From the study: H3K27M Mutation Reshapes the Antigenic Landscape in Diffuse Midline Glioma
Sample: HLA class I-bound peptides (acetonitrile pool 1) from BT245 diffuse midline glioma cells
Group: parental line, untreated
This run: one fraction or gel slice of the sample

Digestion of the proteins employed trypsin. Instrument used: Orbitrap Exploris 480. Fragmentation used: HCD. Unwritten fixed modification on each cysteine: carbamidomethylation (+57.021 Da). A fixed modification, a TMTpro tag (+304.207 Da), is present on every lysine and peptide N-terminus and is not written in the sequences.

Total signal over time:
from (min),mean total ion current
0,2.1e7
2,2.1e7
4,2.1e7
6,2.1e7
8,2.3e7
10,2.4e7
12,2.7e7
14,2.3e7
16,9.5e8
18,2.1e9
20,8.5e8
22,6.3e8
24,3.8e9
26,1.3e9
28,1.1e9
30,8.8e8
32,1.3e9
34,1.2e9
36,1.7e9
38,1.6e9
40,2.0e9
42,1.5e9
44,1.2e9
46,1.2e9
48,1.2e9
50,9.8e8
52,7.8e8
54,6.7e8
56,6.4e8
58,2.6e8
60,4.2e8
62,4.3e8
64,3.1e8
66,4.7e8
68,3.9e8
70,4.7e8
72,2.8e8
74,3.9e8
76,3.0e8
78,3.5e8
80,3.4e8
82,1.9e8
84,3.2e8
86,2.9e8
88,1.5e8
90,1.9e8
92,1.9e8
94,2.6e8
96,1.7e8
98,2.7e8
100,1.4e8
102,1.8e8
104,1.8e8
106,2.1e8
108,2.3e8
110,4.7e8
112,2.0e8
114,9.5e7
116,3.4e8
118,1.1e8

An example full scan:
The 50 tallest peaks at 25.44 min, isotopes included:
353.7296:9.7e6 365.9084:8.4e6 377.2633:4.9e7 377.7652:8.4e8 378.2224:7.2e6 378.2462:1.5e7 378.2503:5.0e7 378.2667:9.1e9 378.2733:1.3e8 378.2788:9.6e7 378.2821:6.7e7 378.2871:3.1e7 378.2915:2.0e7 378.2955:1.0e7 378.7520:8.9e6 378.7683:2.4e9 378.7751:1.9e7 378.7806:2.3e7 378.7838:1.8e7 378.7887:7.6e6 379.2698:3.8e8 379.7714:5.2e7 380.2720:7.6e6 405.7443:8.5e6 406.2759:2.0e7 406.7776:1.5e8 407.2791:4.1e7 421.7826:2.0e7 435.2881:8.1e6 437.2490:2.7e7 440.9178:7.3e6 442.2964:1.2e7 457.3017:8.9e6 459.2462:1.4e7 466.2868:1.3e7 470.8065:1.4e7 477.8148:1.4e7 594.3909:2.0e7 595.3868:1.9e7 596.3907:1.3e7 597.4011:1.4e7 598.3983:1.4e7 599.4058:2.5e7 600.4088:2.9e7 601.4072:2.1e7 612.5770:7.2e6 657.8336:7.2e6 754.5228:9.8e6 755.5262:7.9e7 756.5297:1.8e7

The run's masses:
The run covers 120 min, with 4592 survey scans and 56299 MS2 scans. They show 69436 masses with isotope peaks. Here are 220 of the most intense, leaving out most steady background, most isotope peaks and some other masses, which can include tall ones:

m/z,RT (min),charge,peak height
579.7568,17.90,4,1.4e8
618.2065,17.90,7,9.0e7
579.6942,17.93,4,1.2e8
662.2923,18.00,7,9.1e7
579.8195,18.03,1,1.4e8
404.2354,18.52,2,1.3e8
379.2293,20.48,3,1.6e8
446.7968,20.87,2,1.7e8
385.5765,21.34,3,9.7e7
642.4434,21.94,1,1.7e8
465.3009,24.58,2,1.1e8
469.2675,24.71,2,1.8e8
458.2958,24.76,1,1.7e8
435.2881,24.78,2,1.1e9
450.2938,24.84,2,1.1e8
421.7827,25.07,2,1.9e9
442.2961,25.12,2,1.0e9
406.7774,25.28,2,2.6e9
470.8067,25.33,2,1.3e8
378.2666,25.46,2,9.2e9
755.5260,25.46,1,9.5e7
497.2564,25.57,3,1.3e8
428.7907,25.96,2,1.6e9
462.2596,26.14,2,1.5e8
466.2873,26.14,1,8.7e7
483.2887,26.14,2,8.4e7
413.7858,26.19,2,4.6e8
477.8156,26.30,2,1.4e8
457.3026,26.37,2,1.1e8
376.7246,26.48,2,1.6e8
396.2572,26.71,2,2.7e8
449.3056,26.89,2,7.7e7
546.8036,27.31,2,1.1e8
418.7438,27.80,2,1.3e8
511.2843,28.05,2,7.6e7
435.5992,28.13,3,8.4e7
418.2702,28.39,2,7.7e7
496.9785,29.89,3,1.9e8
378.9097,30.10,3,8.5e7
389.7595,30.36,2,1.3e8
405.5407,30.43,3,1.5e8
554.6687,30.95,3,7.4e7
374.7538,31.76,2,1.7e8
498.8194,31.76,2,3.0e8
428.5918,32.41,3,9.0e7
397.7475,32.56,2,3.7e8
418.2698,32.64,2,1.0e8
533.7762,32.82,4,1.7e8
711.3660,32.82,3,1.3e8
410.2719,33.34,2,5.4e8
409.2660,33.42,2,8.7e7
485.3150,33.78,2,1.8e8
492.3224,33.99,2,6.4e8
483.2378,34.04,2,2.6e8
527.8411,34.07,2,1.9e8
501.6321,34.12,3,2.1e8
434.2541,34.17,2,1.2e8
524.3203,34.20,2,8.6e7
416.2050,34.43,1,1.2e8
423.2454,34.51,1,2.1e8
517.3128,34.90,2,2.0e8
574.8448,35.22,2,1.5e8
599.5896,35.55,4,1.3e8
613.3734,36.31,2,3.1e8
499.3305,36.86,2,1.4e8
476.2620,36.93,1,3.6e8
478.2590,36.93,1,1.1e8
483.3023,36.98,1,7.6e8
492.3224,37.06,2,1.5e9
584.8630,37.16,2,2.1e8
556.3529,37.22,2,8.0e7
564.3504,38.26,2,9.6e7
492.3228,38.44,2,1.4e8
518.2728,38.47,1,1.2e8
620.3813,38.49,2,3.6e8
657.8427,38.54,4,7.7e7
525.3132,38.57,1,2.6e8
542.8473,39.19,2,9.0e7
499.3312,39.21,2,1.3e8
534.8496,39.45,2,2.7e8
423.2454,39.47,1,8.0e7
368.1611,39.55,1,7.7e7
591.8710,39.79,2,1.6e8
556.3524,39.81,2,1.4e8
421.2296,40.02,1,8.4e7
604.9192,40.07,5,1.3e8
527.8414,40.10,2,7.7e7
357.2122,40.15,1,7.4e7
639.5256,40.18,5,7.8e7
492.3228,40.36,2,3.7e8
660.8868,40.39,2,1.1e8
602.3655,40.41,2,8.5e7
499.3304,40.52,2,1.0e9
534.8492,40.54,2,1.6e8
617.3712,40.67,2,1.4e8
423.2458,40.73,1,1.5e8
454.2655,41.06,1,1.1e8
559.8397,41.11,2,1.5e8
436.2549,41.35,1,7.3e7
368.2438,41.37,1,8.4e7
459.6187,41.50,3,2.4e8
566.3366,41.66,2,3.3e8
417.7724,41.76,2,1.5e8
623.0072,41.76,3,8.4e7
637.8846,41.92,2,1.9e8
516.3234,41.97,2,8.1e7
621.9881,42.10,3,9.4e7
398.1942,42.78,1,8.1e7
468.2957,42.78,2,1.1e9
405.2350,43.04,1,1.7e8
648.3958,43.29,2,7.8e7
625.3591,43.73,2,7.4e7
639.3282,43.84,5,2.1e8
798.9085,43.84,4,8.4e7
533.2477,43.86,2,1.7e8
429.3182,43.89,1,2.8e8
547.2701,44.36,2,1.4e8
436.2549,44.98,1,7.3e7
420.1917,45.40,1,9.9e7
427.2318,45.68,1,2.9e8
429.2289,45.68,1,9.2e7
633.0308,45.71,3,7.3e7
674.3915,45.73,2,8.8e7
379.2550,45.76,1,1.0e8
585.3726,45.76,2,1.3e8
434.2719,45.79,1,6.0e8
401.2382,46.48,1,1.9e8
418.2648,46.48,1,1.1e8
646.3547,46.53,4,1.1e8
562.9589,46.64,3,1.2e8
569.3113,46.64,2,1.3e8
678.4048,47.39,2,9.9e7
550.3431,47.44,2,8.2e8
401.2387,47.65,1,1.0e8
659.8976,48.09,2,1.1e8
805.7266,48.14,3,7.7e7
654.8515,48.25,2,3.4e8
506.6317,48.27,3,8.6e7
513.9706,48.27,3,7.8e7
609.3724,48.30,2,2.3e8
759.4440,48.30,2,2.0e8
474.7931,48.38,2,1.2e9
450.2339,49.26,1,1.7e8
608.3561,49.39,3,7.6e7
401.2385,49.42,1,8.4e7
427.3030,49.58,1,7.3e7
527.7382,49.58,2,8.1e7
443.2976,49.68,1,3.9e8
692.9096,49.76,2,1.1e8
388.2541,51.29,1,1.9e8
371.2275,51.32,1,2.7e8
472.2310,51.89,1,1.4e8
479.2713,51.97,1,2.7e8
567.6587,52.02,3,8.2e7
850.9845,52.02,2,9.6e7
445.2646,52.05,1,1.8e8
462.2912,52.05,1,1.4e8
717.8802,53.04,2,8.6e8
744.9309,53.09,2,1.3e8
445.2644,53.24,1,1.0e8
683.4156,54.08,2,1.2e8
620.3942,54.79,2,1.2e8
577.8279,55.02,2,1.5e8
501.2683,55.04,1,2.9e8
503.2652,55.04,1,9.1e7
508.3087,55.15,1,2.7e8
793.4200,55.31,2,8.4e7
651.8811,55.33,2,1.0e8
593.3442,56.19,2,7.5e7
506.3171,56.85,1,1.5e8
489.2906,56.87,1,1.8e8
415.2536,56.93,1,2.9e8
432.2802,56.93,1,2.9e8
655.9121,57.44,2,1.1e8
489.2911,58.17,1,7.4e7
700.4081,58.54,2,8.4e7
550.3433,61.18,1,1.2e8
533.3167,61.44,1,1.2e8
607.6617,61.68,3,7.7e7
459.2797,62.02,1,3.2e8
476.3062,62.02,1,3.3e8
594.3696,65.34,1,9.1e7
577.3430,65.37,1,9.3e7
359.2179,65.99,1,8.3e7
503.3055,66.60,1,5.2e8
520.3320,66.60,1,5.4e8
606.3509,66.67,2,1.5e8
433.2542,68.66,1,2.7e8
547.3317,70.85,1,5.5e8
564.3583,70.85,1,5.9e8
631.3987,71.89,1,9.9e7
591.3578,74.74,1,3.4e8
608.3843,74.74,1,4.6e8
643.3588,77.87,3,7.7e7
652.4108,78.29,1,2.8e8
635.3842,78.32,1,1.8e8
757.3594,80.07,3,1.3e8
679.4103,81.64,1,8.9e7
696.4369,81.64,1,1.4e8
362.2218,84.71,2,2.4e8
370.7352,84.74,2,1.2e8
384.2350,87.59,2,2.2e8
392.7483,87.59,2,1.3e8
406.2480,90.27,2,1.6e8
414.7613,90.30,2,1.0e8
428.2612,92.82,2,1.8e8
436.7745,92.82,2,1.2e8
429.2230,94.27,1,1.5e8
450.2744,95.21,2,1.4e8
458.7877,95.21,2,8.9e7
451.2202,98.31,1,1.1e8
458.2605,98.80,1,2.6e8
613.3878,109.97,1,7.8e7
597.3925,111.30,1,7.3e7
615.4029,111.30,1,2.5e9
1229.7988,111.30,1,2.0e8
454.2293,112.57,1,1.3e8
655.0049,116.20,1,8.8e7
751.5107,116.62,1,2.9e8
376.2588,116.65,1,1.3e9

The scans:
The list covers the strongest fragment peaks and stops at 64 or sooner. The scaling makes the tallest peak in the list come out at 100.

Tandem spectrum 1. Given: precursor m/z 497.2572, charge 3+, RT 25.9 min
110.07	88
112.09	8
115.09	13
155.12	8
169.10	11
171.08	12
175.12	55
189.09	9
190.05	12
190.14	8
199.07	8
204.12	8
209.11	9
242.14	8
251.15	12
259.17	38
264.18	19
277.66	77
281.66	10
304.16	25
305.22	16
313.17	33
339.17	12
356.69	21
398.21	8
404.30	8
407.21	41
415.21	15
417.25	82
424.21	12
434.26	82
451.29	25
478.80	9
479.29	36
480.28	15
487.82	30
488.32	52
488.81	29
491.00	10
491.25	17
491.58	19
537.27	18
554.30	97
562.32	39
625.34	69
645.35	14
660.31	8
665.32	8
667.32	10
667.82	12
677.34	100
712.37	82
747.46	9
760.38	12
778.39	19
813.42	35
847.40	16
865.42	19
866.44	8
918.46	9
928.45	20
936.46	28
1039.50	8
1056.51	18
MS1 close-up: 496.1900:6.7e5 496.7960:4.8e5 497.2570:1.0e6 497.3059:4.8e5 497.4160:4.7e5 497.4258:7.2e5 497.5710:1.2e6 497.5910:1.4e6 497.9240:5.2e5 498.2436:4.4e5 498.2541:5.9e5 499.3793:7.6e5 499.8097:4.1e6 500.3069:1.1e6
Matched peaks: 677.34 -> b3, 554.30 -> y4, 110.07 -> imm(H), 434.26 -> b1, 712.37 -> y6, 417.25 -> y3, 277.66 -> y4++, 625.34 -> y5, 175.12 -> y1, 407.21 -> y7++, 562.32 -> b2, 813.42 -> y7, 313.17 -> y5++, 936.46 -> b6, 304.16 -> y2, 356.69 -> y6++, 928.45 -> y8, 865.42 -> b5, 778.39 -> b4, 1056.51 -> y9, 305.22 -> cleaved tag, 171.08 -> int TS-H2O, 251.15 -> int HL, 760.38 -> b4-H2O, 189.09 -> int TS, 209.11 -> int AH, 918.46 -> b6-H2O, 660.31 -> b3-NH3, 398.21 -> y7-H2O++, 112.09 -> imm(R-NH3)
Proposed peptide: EQDTSAHLER (99%)

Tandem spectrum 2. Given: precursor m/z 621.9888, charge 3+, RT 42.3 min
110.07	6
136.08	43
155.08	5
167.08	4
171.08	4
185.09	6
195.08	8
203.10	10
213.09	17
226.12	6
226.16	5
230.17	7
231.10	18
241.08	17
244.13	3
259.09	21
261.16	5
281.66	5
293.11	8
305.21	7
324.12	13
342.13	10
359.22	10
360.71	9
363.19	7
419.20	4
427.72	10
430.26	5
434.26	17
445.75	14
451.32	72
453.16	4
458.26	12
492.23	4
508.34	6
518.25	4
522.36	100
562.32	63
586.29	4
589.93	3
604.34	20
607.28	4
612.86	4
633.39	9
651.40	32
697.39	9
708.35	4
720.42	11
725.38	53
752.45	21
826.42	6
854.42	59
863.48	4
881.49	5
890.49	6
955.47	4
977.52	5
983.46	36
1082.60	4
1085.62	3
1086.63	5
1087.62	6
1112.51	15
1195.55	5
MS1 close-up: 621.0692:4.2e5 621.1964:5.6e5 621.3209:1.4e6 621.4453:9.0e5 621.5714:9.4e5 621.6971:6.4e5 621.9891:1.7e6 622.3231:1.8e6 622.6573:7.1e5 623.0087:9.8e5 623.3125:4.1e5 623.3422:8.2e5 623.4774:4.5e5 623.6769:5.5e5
Matched peaks: 522.36 -> y2, 451.32 -> y1, 562.32 -> b2, 854.42 -> b4, 725.38 -> b3, 136.08 -> imm(Y), 983.46 -> b5, 651.40 -> y3, 752.45 -> y4, 259.09 -> int EE, 231.10 -> int ET, 434.26 -> b1, 241.08 -> int EE-H2O, 213.09 -> int ET-H2O, 1112.51 -> b6, 203.10 -> int ET-CO, 697.39 -> a3, 633.39 -> y3-H2O, 293.11 -> int YE, 305.21 -> cleaved tag, 826.42 -> a4, 1195.55 -> b7-H2O, 881.49 -> y5, 226.16 -> y1++, 955.47 -> a5, 708.35 -> b3-NH3, 863.48 -> y5-H2O
Proposed peptide: EQYEEETEAK (99%)

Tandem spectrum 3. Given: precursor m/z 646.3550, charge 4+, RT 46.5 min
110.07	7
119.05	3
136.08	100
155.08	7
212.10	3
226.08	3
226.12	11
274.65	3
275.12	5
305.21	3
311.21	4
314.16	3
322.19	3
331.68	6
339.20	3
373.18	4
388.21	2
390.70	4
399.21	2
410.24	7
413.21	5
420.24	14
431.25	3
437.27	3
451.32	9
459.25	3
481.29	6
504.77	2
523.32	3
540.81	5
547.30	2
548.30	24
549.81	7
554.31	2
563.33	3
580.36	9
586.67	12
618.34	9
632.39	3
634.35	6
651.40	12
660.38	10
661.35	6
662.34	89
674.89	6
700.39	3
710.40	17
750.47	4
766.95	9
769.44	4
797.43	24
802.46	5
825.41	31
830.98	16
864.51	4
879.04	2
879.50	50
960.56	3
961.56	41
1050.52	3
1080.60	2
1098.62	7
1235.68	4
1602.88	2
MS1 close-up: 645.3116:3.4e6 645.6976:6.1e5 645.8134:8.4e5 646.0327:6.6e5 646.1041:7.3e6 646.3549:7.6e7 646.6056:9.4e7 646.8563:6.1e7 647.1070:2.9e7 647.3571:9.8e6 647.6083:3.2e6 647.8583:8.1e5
Matched peaks: 136.08 -> imm(Y), 662.34 -> b3, 879.50 -> y14++, 961.56 -> y6, 825.41 -> b4, 548.30 -> b2, 710.40 -> y10++, 830.98 -> y13++, 420.24 -> b1, 651.40 -> y3, 586.67 -> y14+++, 226.12 -> int PGA, 580.36 -> y2, 618.34 -> y8++, 451.32 -> y1, 766.95 -> y11++, 1098.62 -> y7, 110.07 -> imm(H), 155.08 -> int PG, 410.24 -> int PGAIA, 549.81 -> y7++, 481.29 -> y6++, 634.35 -> a3, 674.89 -> y9++, 540.81 -> y7-H2O++, 275.12 -> int HH, 802.46 -> y12++, 750.47 -> y4, 1235.68 -> y8, 864.51 -> y5, 322.19 -> int AIH, 339.20 -> int PGAI, 1050.52 -> b7, 459.25 -> int AIHH, 305.21 -> cleaved tag, 523.32 -> int PGAIAI, 212.10 -> int PN, 563.33 -> y2-NH3, 388.21 -> int IHH
Proposed peptide: DQNYPGAIAIHHPNVAEK (99%)

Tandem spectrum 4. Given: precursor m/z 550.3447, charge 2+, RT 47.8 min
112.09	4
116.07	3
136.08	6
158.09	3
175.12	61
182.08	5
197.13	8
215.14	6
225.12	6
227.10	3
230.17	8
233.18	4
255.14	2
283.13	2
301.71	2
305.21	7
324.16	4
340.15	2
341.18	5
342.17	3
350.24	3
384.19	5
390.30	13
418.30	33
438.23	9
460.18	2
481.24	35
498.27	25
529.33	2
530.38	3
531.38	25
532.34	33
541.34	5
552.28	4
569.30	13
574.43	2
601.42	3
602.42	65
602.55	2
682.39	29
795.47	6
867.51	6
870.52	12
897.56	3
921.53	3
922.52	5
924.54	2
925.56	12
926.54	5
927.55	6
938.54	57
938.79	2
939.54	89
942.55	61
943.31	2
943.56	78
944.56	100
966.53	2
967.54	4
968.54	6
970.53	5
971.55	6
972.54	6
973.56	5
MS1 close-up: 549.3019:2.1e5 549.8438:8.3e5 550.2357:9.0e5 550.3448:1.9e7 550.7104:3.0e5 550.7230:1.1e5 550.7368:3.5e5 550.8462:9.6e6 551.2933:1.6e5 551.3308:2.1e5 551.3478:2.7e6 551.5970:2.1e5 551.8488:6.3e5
Matched peaks: 602.42 -> b3, 175.12 -> y1, 481.24 -> y4-NH3, 418.30 -> b1, 682.39 -> y6, 498.27 -> y4, 531.38 -> b2, 390.30 -> a1, 569.30 -> y5, 305.21 -> cleaved tag, 384.19 -> y3-NH3, 541.34 -> p-H2O++, 324.16 -> int PPE, 112.09 -> imm(R-NH3), 552.28 -> y5-NH3, 158.09 -> y1-NH3, 574.43 -> a3
Proposed peptide: IIAPPER (99%)

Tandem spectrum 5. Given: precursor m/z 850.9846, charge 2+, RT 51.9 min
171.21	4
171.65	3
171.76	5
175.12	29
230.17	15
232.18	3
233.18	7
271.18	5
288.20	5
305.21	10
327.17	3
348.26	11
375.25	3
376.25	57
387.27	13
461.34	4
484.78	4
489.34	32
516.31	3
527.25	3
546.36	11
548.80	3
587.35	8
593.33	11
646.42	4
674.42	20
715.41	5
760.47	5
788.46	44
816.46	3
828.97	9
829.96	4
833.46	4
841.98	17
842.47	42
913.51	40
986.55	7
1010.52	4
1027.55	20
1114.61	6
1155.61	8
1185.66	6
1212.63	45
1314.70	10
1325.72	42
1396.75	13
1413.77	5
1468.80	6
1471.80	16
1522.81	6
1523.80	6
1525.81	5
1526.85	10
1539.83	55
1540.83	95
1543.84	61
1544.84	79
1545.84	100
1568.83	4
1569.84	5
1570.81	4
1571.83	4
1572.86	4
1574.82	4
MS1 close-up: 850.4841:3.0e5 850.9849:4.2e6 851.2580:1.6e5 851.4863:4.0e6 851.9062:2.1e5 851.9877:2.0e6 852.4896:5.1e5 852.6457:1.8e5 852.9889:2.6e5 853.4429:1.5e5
Matched peaks: 376.25 -> b1, 1212.63 -> y11, 788.46 -> b5, 1325.72 -> y12, 842.47 -> p-NH3++, 913.51 -> y8, 489.34 -> b2, 175.12 -> y1, 1027.55 -> y9, 674.42 -> b4, 841.98 -> p-H2O++, 387.27 -> y3, 1396.75 -> b11-NH3, 348.26 -> a1, 546.36 -> b3, 305.21 -> cleaved tag, 1526.85 -> b12, 1314.70 -> b10, 1155.61 -> y10, 587.35 -> y5, 986.55 -> b7, 1114.61 -> b8, 1185.66 -> b9, 760.47 -> a5, 1413.77 -> b11, 288.20 -> y2, 715.41 -> y6, 271.18 -> y2-NH3, 646.42 -> a4, 1010.52 -> y9-NH3, 461.34 -> a2, 516.31 -> y4, 527.25 -> int PTQAE, 816.46 -> y7, 327.17 -> int PTQ
Proposed peptide: ALGQNPTQAEVLR (99%)

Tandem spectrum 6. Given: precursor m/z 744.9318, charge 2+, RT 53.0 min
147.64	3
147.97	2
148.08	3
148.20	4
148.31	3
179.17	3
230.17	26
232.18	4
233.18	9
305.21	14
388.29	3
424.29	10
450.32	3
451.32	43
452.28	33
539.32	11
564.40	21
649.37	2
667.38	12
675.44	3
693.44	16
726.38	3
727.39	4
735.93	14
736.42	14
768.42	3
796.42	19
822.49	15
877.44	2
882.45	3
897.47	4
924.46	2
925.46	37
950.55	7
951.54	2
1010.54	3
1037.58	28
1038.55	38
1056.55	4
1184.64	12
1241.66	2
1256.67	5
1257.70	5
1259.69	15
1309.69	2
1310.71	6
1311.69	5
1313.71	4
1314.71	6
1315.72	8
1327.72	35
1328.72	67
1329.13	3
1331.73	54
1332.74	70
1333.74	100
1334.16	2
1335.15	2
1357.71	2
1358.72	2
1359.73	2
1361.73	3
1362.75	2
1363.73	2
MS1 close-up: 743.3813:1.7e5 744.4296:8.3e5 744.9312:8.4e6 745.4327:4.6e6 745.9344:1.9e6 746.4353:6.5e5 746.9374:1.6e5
Matched peaks: 451.32 -> y1, 1038.55 -> b6, 925.46 -> b5, 452.28 -> b1, 1037.58 -> y6, 564.40 -> y2, 796.42 -> b4, 693.44 -> y3, 822.49 -> y4, 305.21 -> cleaved tag, 735.93 -> p-H2O++, 736.42 -> p-NH3++, 667.38 -> b3, 539.32 -> b2, 424.29 -> a1, 950.55 -> y5, 897.47 -> a5, 1010.54 -> a6, 768.42 -> a4, 675.44 -> y3-H2O, 951.54 -> y5 isotope, 649.37 -> b3-H2O
Proposed peptide: FSQEEIK (95%)

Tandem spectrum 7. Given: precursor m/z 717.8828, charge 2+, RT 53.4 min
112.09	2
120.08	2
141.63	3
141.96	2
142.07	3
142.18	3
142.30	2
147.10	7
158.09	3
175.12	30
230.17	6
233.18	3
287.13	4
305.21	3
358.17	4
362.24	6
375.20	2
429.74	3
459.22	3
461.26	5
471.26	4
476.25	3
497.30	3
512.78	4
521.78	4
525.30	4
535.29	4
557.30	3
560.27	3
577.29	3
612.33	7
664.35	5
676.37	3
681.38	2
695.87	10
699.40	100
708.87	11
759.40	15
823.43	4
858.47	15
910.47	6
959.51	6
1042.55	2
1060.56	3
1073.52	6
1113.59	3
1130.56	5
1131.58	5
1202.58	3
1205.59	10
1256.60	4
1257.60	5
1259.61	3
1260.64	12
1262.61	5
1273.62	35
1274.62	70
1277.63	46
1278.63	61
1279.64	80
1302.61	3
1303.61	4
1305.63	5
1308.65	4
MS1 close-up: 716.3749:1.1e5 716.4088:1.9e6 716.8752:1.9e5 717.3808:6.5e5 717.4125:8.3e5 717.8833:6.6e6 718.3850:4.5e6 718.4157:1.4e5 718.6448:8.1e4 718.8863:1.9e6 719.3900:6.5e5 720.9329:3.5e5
Matched peaks: 175.12 -> y1, 759.40 -> b4, 858.47 -> b5, 1260.64 -> b9, 708.87 -> p-H2O++, 612.33 -> b3, 362.24 -> b1, 959.51 -> b6, 1073.52 -> y9, 910.47 -> y8, 1131.58 -> b8, 823.43 -> y7, 358.17 -> y3-NH3, 525.30 -> b2, 287.13 -> y2-NH3, 1060.56 -> b7, 476.25 -> y4, 577.29 -> y5, 459.22 -> y4-NH3, 560.27 -> y5-NH3, 497.30 -> a2, 158.09 -> y1-NH3, 305.21 -> cleaved tag, 1113.59 -> b8-H2O, 676.37 -> y6, 120.08 -> imm(F), 375.20 -> y3, 112.09 -> imm(R-NH3), 1042.55 -> b7-H2O
Proposed peptide: GYSFVTTAER (99%)

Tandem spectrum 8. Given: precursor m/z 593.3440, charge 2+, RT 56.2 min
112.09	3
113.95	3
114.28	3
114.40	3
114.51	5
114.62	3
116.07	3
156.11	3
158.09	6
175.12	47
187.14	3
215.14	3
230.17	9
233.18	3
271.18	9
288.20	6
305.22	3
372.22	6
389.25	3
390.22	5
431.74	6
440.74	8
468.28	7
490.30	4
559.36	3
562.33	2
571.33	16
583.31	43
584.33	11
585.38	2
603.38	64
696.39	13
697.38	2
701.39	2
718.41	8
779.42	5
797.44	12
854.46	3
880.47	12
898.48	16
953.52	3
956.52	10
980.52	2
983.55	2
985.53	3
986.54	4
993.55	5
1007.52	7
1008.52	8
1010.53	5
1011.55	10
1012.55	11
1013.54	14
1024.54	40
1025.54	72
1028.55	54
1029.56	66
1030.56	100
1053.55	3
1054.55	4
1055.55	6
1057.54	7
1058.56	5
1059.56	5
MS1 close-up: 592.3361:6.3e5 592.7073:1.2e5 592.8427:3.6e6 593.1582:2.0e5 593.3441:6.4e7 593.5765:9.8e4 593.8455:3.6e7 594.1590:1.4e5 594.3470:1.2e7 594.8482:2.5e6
Matched peaks: 603.38 -> y5, 175.12 -> y1, 583.31 -> b2, 898.48 -> b5, 696.39 -> b3, 880.47 -> b5-H2O, 797.44 -> b4, 584.33 -> p-H2O++, 271.18 -> y2-NH3, 718.41 -> y6, 468.28 -> b1, 158.09 -> y1-NH3, 372.22 -> y3-NH3, 288.20 -> y2, 779.42 -> b4-H2O, 993.55 -> b6-H2O, 490.30 -> y4, 389.25 -> y3, 112.09 -> imm(R-NH3), 305.22 -> cleaved tag, 585.38 -> y5-H2O, 697.38 -> b3 isotope, 701.39 -> y6-NH3
Proposed peptide: YDITTLR (99%)

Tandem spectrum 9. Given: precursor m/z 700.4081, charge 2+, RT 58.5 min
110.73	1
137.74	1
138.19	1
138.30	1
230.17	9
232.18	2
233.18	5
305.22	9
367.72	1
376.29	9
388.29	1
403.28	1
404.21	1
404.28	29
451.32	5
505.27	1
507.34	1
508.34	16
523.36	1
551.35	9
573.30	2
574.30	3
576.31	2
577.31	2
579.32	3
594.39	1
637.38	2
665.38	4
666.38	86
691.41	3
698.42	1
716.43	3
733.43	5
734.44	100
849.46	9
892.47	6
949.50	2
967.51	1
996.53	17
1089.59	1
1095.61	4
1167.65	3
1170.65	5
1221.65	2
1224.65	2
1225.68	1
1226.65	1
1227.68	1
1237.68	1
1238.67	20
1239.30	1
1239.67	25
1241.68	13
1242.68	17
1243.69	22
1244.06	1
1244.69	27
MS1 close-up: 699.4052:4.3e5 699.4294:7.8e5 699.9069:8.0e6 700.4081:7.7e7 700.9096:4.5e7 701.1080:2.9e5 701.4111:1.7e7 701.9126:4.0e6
Matched peaks: 734.44 -> y4, 666.38 -> b3, 404.28 -> b1, 996.53 -> y6, 508.34 -> y2, 551.35 -> b2, 376.29 -> a1, 849.46 -> y5, 305.22 -> cleaved tag, 892.47 -> b5, 451.32 -> y1, 691.41 -> p-H2O++, 716.43 -> y4-H2O, 949.50 -> b6, 637.38 -> y3, 523.36 -> a2, 367.72 -> y4++
Proposed peptide: VFDPEGK (99%)

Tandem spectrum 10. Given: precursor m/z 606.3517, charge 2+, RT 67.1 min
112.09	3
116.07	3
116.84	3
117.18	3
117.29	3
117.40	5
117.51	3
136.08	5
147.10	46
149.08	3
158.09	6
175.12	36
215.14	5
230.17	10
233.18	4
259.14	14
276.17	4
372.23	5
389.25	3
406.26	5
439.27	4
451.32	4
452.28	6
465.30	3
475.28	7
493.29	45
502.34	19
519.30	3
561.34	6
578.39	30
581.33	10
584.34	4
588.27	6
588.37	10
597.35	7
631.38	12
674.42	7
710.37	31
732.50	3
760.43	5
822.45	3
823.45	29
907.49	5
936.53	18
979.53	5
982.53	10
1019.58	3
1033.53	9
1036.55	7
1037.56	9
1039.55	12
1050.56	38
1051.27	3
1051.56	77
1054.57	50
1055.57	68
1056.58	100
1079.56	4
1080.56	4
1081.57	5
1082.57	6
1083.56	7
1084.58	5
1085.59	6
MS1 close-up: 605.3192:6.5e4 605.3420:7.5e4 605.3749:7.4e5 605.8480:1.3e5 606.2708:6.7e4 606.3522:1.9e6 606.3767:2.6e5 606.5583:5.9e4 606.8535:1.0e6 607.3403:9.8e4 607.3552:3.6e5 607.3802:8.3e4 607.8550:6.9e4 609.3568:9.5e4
Matched peaks: 175.12 -> y1, 710.37 -> b3, 823.45 -> b4, 502.34 -> y4, 936.53 -> b5, 259.14 -> y2-NH3, 631.38 -> y5, 581.33 -> b2, 1037.56 -> b6, 597.35 -> p-H2O++, 452.28 -> b1, 158.09 -> y1-NH3, 372.23 -> y3-NH3, 760.43 -> y6, 276.17 -> y2, 1019.58 -> b6-H2O, 112.09 -> imm(R-NH3), 389.25 -> y3
Proposed peptide: FEEILTR (99%)

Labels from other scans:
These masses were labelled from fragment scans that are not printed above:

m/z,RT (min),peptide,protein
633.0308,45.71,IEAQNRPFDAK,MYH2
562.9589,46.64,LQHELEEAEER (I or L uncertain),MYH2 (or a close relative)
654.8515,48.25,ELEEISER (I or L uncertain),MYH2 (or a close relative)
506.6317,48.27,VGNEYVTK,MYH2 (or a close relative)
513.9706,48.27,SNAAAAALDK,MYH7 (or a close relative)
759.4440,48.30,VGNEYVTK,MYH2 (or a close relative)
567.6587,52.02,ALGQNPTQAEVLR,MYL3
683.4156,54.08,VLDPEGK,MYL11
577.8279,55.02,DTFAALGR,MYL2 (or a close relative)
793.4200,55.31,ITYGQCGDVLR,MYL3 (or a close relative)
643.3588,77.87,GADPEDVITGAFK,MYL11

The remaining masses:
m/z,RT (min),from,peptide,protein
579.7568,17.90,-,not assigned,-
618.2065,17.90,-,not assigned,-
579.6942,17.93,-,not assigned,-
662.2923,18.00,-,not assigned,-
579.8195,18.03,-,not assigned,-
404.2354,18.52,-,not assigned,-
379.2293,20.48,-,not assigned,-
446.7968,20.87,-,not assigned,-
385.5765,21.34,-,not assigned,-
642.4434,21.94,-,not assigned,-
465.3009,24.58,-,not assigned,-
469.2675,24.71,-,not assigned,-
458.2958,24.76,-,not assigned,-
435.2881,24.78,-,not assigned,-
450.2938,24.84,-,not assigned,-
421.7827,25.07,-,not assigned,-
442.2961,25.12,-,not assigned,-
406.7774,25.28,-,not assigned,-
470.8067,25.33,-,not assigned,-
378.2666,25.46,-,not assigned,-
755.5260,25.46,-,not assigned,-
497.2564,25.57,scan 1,EQDTSAHLER,MYH2 (or a close relative)
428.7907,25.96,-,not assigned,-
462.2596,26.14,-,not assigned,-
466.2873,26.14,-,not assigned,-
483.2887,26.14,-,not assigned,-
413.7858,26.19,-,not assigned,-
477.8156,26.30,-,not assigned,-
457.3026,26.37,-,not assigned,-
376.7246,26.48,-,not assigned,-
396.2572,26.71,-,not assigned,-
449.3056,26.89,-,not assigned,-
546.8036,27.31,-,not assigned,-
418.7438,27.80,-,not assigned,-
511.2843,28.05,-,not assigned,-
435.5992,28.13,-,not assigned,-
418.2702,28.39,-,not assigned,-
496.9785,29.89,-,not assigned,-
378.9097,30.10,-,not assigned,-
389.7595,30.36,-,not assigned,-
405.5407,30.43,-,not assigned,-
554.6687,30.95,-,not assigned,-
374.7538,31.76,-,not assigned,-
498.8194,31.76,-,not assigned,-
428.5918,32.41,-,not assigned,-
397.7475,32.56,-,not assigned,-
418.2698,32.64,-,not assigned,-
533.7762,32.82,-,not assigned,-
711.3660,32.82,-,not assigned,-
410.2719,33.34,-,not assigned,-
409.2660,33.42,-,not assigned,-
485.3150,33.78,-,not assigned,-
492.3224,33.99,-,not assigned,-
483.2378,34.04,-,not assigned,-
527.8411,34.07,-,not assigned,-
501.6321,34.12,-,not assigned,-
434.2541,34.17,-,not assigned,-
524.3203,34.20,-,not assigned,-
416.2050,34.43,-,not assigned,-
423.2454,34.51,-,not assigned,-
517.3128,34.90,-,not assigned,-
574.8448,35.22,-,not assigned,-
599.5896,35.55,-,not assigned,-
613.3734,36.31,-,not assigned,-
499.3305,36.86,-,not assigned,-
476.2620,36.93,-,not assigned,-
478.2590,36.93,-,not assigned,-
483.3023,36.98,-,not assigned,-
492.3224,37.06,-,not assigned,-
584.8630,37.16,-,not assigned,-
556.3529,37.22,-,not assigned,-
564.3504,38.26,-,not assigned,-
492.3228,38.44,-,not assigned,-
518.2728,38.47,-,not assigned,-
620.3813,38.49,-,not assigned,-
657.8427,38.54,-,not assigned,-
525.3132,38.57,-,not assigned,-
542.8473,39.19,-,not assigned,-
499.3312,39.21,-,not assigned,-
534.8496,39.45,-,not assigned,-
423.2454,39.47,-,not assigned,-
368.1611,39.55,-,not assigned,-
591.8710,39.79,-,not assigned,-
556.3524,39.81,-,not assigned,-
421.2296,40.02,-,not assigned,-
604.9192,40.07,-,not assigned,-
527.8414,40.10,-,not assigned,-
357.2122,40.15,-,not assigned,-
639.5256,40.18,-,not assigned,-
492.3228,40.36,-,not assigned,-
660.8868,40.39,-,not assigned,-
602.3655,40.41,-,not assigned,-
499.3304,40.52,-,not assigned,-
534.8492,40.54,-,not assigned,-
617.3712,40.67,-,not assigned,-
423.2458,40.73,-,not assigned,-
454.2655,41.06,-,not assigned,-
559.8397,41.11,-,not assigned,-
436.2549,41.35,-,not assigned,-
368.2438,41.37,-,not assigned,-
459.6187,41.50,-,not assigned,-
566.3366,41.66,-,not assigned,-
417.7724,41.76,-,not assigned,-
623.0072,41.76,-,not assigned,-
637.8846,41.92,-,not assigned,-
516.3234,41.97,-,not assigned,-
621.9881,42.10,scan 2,EQYEEETEAK,MYH7 (or a close relative)
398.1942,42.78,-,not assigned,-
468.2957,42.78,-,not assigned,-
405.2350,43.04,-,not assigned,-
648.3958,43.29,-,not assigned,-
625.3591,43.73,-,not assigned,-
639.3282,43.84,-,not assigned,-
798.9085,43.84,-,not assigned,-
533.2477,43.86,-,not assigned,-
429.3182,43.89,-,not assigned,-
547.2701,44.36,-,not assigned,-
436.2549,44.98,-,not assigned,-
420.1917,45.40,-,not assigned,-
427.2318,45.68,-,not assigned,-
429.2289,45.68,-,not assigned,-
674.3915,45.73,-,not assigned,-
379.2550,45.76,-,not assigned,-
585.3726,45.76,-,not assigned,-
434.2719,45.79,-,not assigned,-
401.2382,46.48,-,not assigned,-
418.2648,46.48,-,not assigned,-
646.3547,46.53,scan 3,DQNYPGAIAIHHPNVAEK,"Protease 1 (P15636) of Achromobacter lyticus, a contaminant"
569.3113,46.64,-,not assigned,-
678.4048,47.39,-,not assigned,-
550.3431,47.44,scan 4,IIAPPER,ACTG1 (or a close relative)
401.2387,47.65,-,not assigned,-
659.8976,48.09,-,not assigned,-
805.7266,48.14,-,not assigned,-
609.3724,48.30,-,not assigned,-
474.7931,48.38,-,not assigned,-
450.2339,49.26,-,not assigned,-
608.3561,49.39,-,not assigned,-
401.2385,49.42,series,"likely an ethoxylated polymer, in a series with steps of C2H4O",-
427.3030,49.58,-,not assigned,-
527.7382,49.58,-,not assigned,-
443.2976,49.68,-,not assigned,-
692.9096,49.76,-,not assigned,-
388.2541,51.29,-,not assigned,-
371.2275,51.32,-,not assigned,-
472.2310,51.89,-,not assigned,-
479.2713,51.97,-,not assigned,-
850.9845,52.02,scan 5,ALGQNPTQAEVLR,MYL3
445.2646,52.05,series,"likely an ethoxylated polymer, in a series with steps of C2H4O",-
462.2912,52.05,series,"likely an ethoxylated polymer, in a series with steps of C2H4O",-
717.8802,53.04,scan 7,GYSFVTTAER,ACTA1 (or a close relative)
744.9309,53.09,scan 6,FSQEEIK,MYL11 (or a close relative)
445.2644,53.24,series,"likely an ethoxylated polymer, in a series with steps of C2H4O",-
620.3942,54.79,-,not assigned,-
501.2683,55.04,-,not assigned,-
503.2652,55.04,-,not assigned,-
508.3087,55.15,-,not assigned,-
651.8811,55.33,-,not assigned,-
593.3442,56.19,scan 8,YDITTLR,TNNT3
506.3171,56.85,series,"likely an ethoxylated polymer, in a series with steps of C2H4O",-
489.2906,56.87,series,"likely an ethoxylated polymer, in a series with steps of C2H4O",-
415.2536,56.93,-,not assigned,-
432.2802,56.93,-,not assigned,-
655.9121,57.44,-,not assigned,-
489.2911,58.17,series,"likely an ethoxylated polymer, in a series with steps of C2H4O",-
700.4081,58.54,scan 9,VFDPEGK,MYL2
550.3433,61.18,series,"likely an ethoxylated polymer, in a series with steps of C2H4O",-
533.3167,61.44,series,"likely an ethoxylated polymer, in a series with steps of C2H4O",-
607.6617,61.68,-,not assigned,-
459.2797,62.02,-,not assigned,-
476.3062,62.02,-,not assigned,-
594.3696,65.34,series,"likely an ethoxylated polymer, in a series with steps of C2H4O",-
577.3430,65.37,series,"likely an ethoxylated polymer, in a series with steps of C2H4O",-
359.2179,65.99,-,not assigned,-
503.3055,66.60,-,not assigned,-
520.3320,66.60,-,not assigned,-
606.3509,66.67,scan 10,FEEILTR,CKM
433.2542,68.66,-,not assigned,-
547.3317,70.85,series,"likely an ethoxylated polymer, in a series with steps of C2H4O",-
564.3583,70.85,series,"likely an ethoxylated polymer, in a series with steps of C2H4O",-
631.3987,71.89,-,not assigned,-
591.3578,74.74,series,"likely an ethoxylated polymer, in a series with steps of C2H4O",-
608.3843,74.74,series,"likely an ethoxylated polymer, in a series with steps of C2H4O",-
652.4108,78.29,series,"likely an ethoxylated polymer, in a series with steps of C2H4O",-
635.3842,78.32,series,"likely an ethoxylated polymer, in a series with steps of C2H4O",-
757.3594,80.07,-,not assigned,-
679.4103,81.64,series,"likely an ethoxylated polymer, in a series with steps of C2H4O",-
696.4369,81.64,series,"likely an ethoxylated polymer, in a series with steps of C2H4O",-
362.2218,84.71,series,"likely an ethoxylated polymer, in a series with steps of C2H4O",-
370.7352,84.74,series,"likely an ethoxylated polymer, in a series with steps of C2H4O",-
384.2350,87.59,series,"likely an ethoxylated polymer, in a series with steps of C2H4O",-
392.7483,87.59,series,"likely an ethoxylated polymer, in a series with steps of C2H4O",-
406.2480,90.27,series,"likely an ethoxylated polymer, in a series with steps of C2H4O",-
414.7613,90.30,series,"likely an ethoxylated polymer, in a series with steps of C2H4O",-
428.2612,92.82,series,"likely an ethoxylated polymer, in a series with steps of C2H4O",-
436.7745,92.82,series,"likely an ethoxylated polymer, in a series with steps of C2H4O",-
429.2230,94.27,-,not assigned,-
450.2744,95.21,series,"likely an ethoxylated polymer, in a series with steps of C2H4O",-
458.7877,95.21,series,"likely an ethoxylated polymer, in a series with steps of C2H4O",-
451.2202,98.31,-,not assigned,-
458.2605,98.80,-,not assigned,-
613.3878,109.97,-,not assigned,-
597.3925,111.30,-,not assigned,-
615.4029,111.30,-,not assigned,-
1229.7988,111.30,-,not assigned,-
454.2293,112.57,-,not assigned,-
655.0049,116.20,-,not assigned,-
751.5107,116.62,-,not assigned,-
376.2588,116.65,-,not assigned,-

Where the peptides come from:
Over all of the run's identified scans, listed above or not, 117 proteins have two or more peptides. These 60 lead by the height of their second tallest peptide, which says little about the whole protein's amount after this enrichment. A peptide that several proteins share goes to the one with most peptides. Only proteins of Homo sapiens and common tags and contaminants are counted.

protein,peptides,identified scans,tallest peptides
"Myosin-2 (MYH2, Q9UKX2)",39,171,3.4e8 2.1e8 2.0e8
"Myosin regulatory light chain 11 (MYL11, Q96A32)",6,25,1.3e8 1.2e8 7.7e7
"Myosin light chain 3 (MYL3, P08590)",6,24,9.6e7 8.4e7 2.3e7
"Myosin regulatory light chain 2, ventricular/cardiac muscle isoform (MYL2, P10916)",6,22,1.5e8 8.4e7 2.0e7
"Myosin-7 (MYH7, P12883)",16,64,9.4e7 7.8e7 4.9e7
"Actin, alpha skeletal muscle (ACTA1, P68133)",7,139,8.6e8 7.1e7 2.3e7
"Glyceraldehyde-3-phosphate dehydrogenase (GAPDH, P04406)",4,24,5.8e7 4.0e7 2.6e7
"Four and a half LIM domains protein 1 (FHL1, Q13642)",4,11,4.1e7 3.4e7 1.3e7
"Creatine kinase M-type (CKM, P06732)",4,44,1.5e8 3.3e7 2.1e6
"Collagen alpha-1(I) chain (COL1A1, P02452)",5,22,8.4e7 3.0e7 4.2e6
"Beta-enolase (ENO3, P13929)",9,23,2.3e7 2.2e7 2.1e7
"Sarcoplasmic/endoplasmic reticulum calcium ATPase 1 (ATP2A1, O14983)",11,24,2.8e7 2.0e7 1.3e7
"Fructose-bisphosphate aldolase A (ALDOA, P04075)",4,13,4.8e7 1.8e7 7.9e6
"Alpha-actinin-2 (ACTN2, P35609)",13,42,2.9e7 1.7e7 6.0e6
"ATP synthase F(1) complex subunit alpha, mitochondrial (ATP5F1A, P25705)",7,16,2.4e7 1.4e7 8.8e6
"Tropomyosin alpha-1 chain (TPM1, P09493)",4,10,1.5e7 1.4e7 7.8e6
"Myosin-1 (MYH1, P12882)",5,21,3.5e7 1.3e7 1.1e7
"Desmin (DES, P17661)",6,12,2.3e7 1.2e7 9.8e6
"Electron transfer flavoprotein subunit alpha, mitochondrial (ETFA, P13804)",3,6,1.2e7 1.2e7 2.7e6
"Histone H3.3 (H3-3A, P84243) (or a close relative)",2,6,2.6e7 1.1e7
"Malate dehydrogenase, cytoplasmic (MDH1, P40925)",3,8,1.9e7 9.6e6 1.1e6
"Fatty acid-binding protein, adipocyte (FABP4, P15090)",4,32,2.8e7 9.4e6 2.2e6
"Aconitate hydratase, mitochondrial (ACO2, Q99798)",5,14,1.2e7 9.2e6 6.5e6
"Titin (TTN, Q8WZ42)",131,210,6.8e7 8.4e6 7.2e6
"Glycogen phosphorylase, muscle form (PYGM, P11217)",8,14,1.1e7 8.3e6 6.1e6
"Long-chain specific acyl-CoA dehydrogenase, mitochondrial (ACADL, P28330)",2,4,1.0e7 8.2e6
"Malate dehydrogenase, mitochondrial (MDH2, P40926)",4,15,3.0e7 7.8e6 6.2e6
"Myosin-binding protein C, slow-type (MYBPC1, Q00872)",7,15,8.3e6 7.3e6 6.9e6
"Cytochrome c oxidase subunit 5B, mitochondrial (COX5B, P10606)",2,8,9.4e6 6.9e6
"Pyruvate kinase PKM (PKM, P14618)",5,8,1.4e7 6.4e6 8.6e5
"Actin, cytoplasmic 2 (ACTG1, P63261) (or a close relative)",7,23,8.2e8 6.1e6 5.1e6
"Hydroxyacyl-coenzyme A dehydrogenase, mitochondrial (HADH, Q16836)",2,5,6.9e6 6.0e6
"Aspartate aminotransferase, mitochondrial (GOT2, P00505)",2,4,7.0e6 6.0e6
"ATP synthase F(1) complex subunit beta, mitochondrial (ATP5F1B, P06576)",8,20,2.9e7 5.7e6 2.0e6
"Triosephosphate isomerase (TPI1, P60174)",3,7,1.2e7 5.0e6 5.4e5
"L-lactate dehydrogenase B chain (LDHB, P07195)",3,10,1.5e7 4.9e6 1.7e6
"Glucose-6-phosphate isomerase (GPI, P06744)",3,6,5.1e6 4.8e6 3.3e6
"Filamin-C (FLNC, Q14315)",21,27,5.5e6 4.7e6 4.6e6
"ATP-dependent 6-phosphofructokinase, muscle type (PFKM, P08237)",3,3,5.9e6 4.7e6 2.6e6
"Nebulin (NEB, P20929)",52,73,9.5e6 4.4e6 4.0e6
"Trifunctional enzyme subunit alpha, mitochondrial (HADHA, P40939)",2,5,1.2e7 4.4e6
"Dihydrolipoyllysine-residue succinyltransferase component of 2-oxoglutarate dehydrogenase complex, mitochondrial (DLST, P36957)",2,3,4.6e6 4.3e6
"Sarcoplasmic/endoplasmic reticulum calcium ATPase 2 (ATP2A2, P16615)",5,8,4.4e6 4.1e6 5.3e5
"Nucleoside diphosphate kinase A (NME1, P15531) (or a close relative)",2,6,4.4e6 3.3e6
"Putative cytochrome b-c1 complex subunit Rieske-like protein 1 (UQCRFS1P1, P0C7P4) (or a close relative)",2,4,7.2e6 3.1e6
"Elongation factor 1-alpha 2 (EEF1A2, Q05639)",2,4,1.4e7 2.8e6
"ADP/ATP translocase 2 (SLC25A5, P05141) (or a close relative)",2,9,6.3e7 2.7e6
"Myomesin-1 (MYOM1, P52179)",4,7,2.6e6 2.6e6 1.2e6
"Alpha-crystallin B chain (CRYAB, P02511)",2,5,9.8e6 2.6e6
"Non-selective voltage-gated ion channel VDAC1 (VDAC1, P21796)",2,2,1.2e7 2.6e6
"Aspartate aminotransferase, cytoplasmic (GOT1, P17174)",2,5,5.4e6 2.5e6
"Succinate--CoA ligase [ADP-forming] subunit beta, mitochondrial (SUCLA2, Q9P2R7)",3,4,3.1e6 2.3e6 8.3e5
"Phosphoglucomutase-1 (PGM1, P36871)",6,9,3.0e6 2.2e6 2.2e6
"Histone H1.4 (H1-4, P10412)",2,5,3.1e6 2.1e6
"Plectin (PLEC, Q15149)",11,12,2.7e6 2.0e6 1.9e6
"ATP synthase F(1) complex subunit gamma, mitochondrial (ATP5F1C, P36542)",2,5,2.0e6 2.0e6
"Tripartite motif-containing protein 72 (TRIM72, Q6ZMU5)",2,3,2.6e6 1.9e6
"Histone-lysine N-methyltransferase SMYD1 (SMYD1, Q8NB12)",2,2,3.1e6 1.8e6
"Pyruvate dehydrogenase E1 component subunit alpha, somatic form, mitochondrial (PDHA1, P08559)",4,9,3.7e6 1.6e6 1.5e6
"Sodium/potassium-transporting ATPase subunit alpha-2 (ATP1A2, P50993)",6,7,1.8e6 1.6e6 1.4e6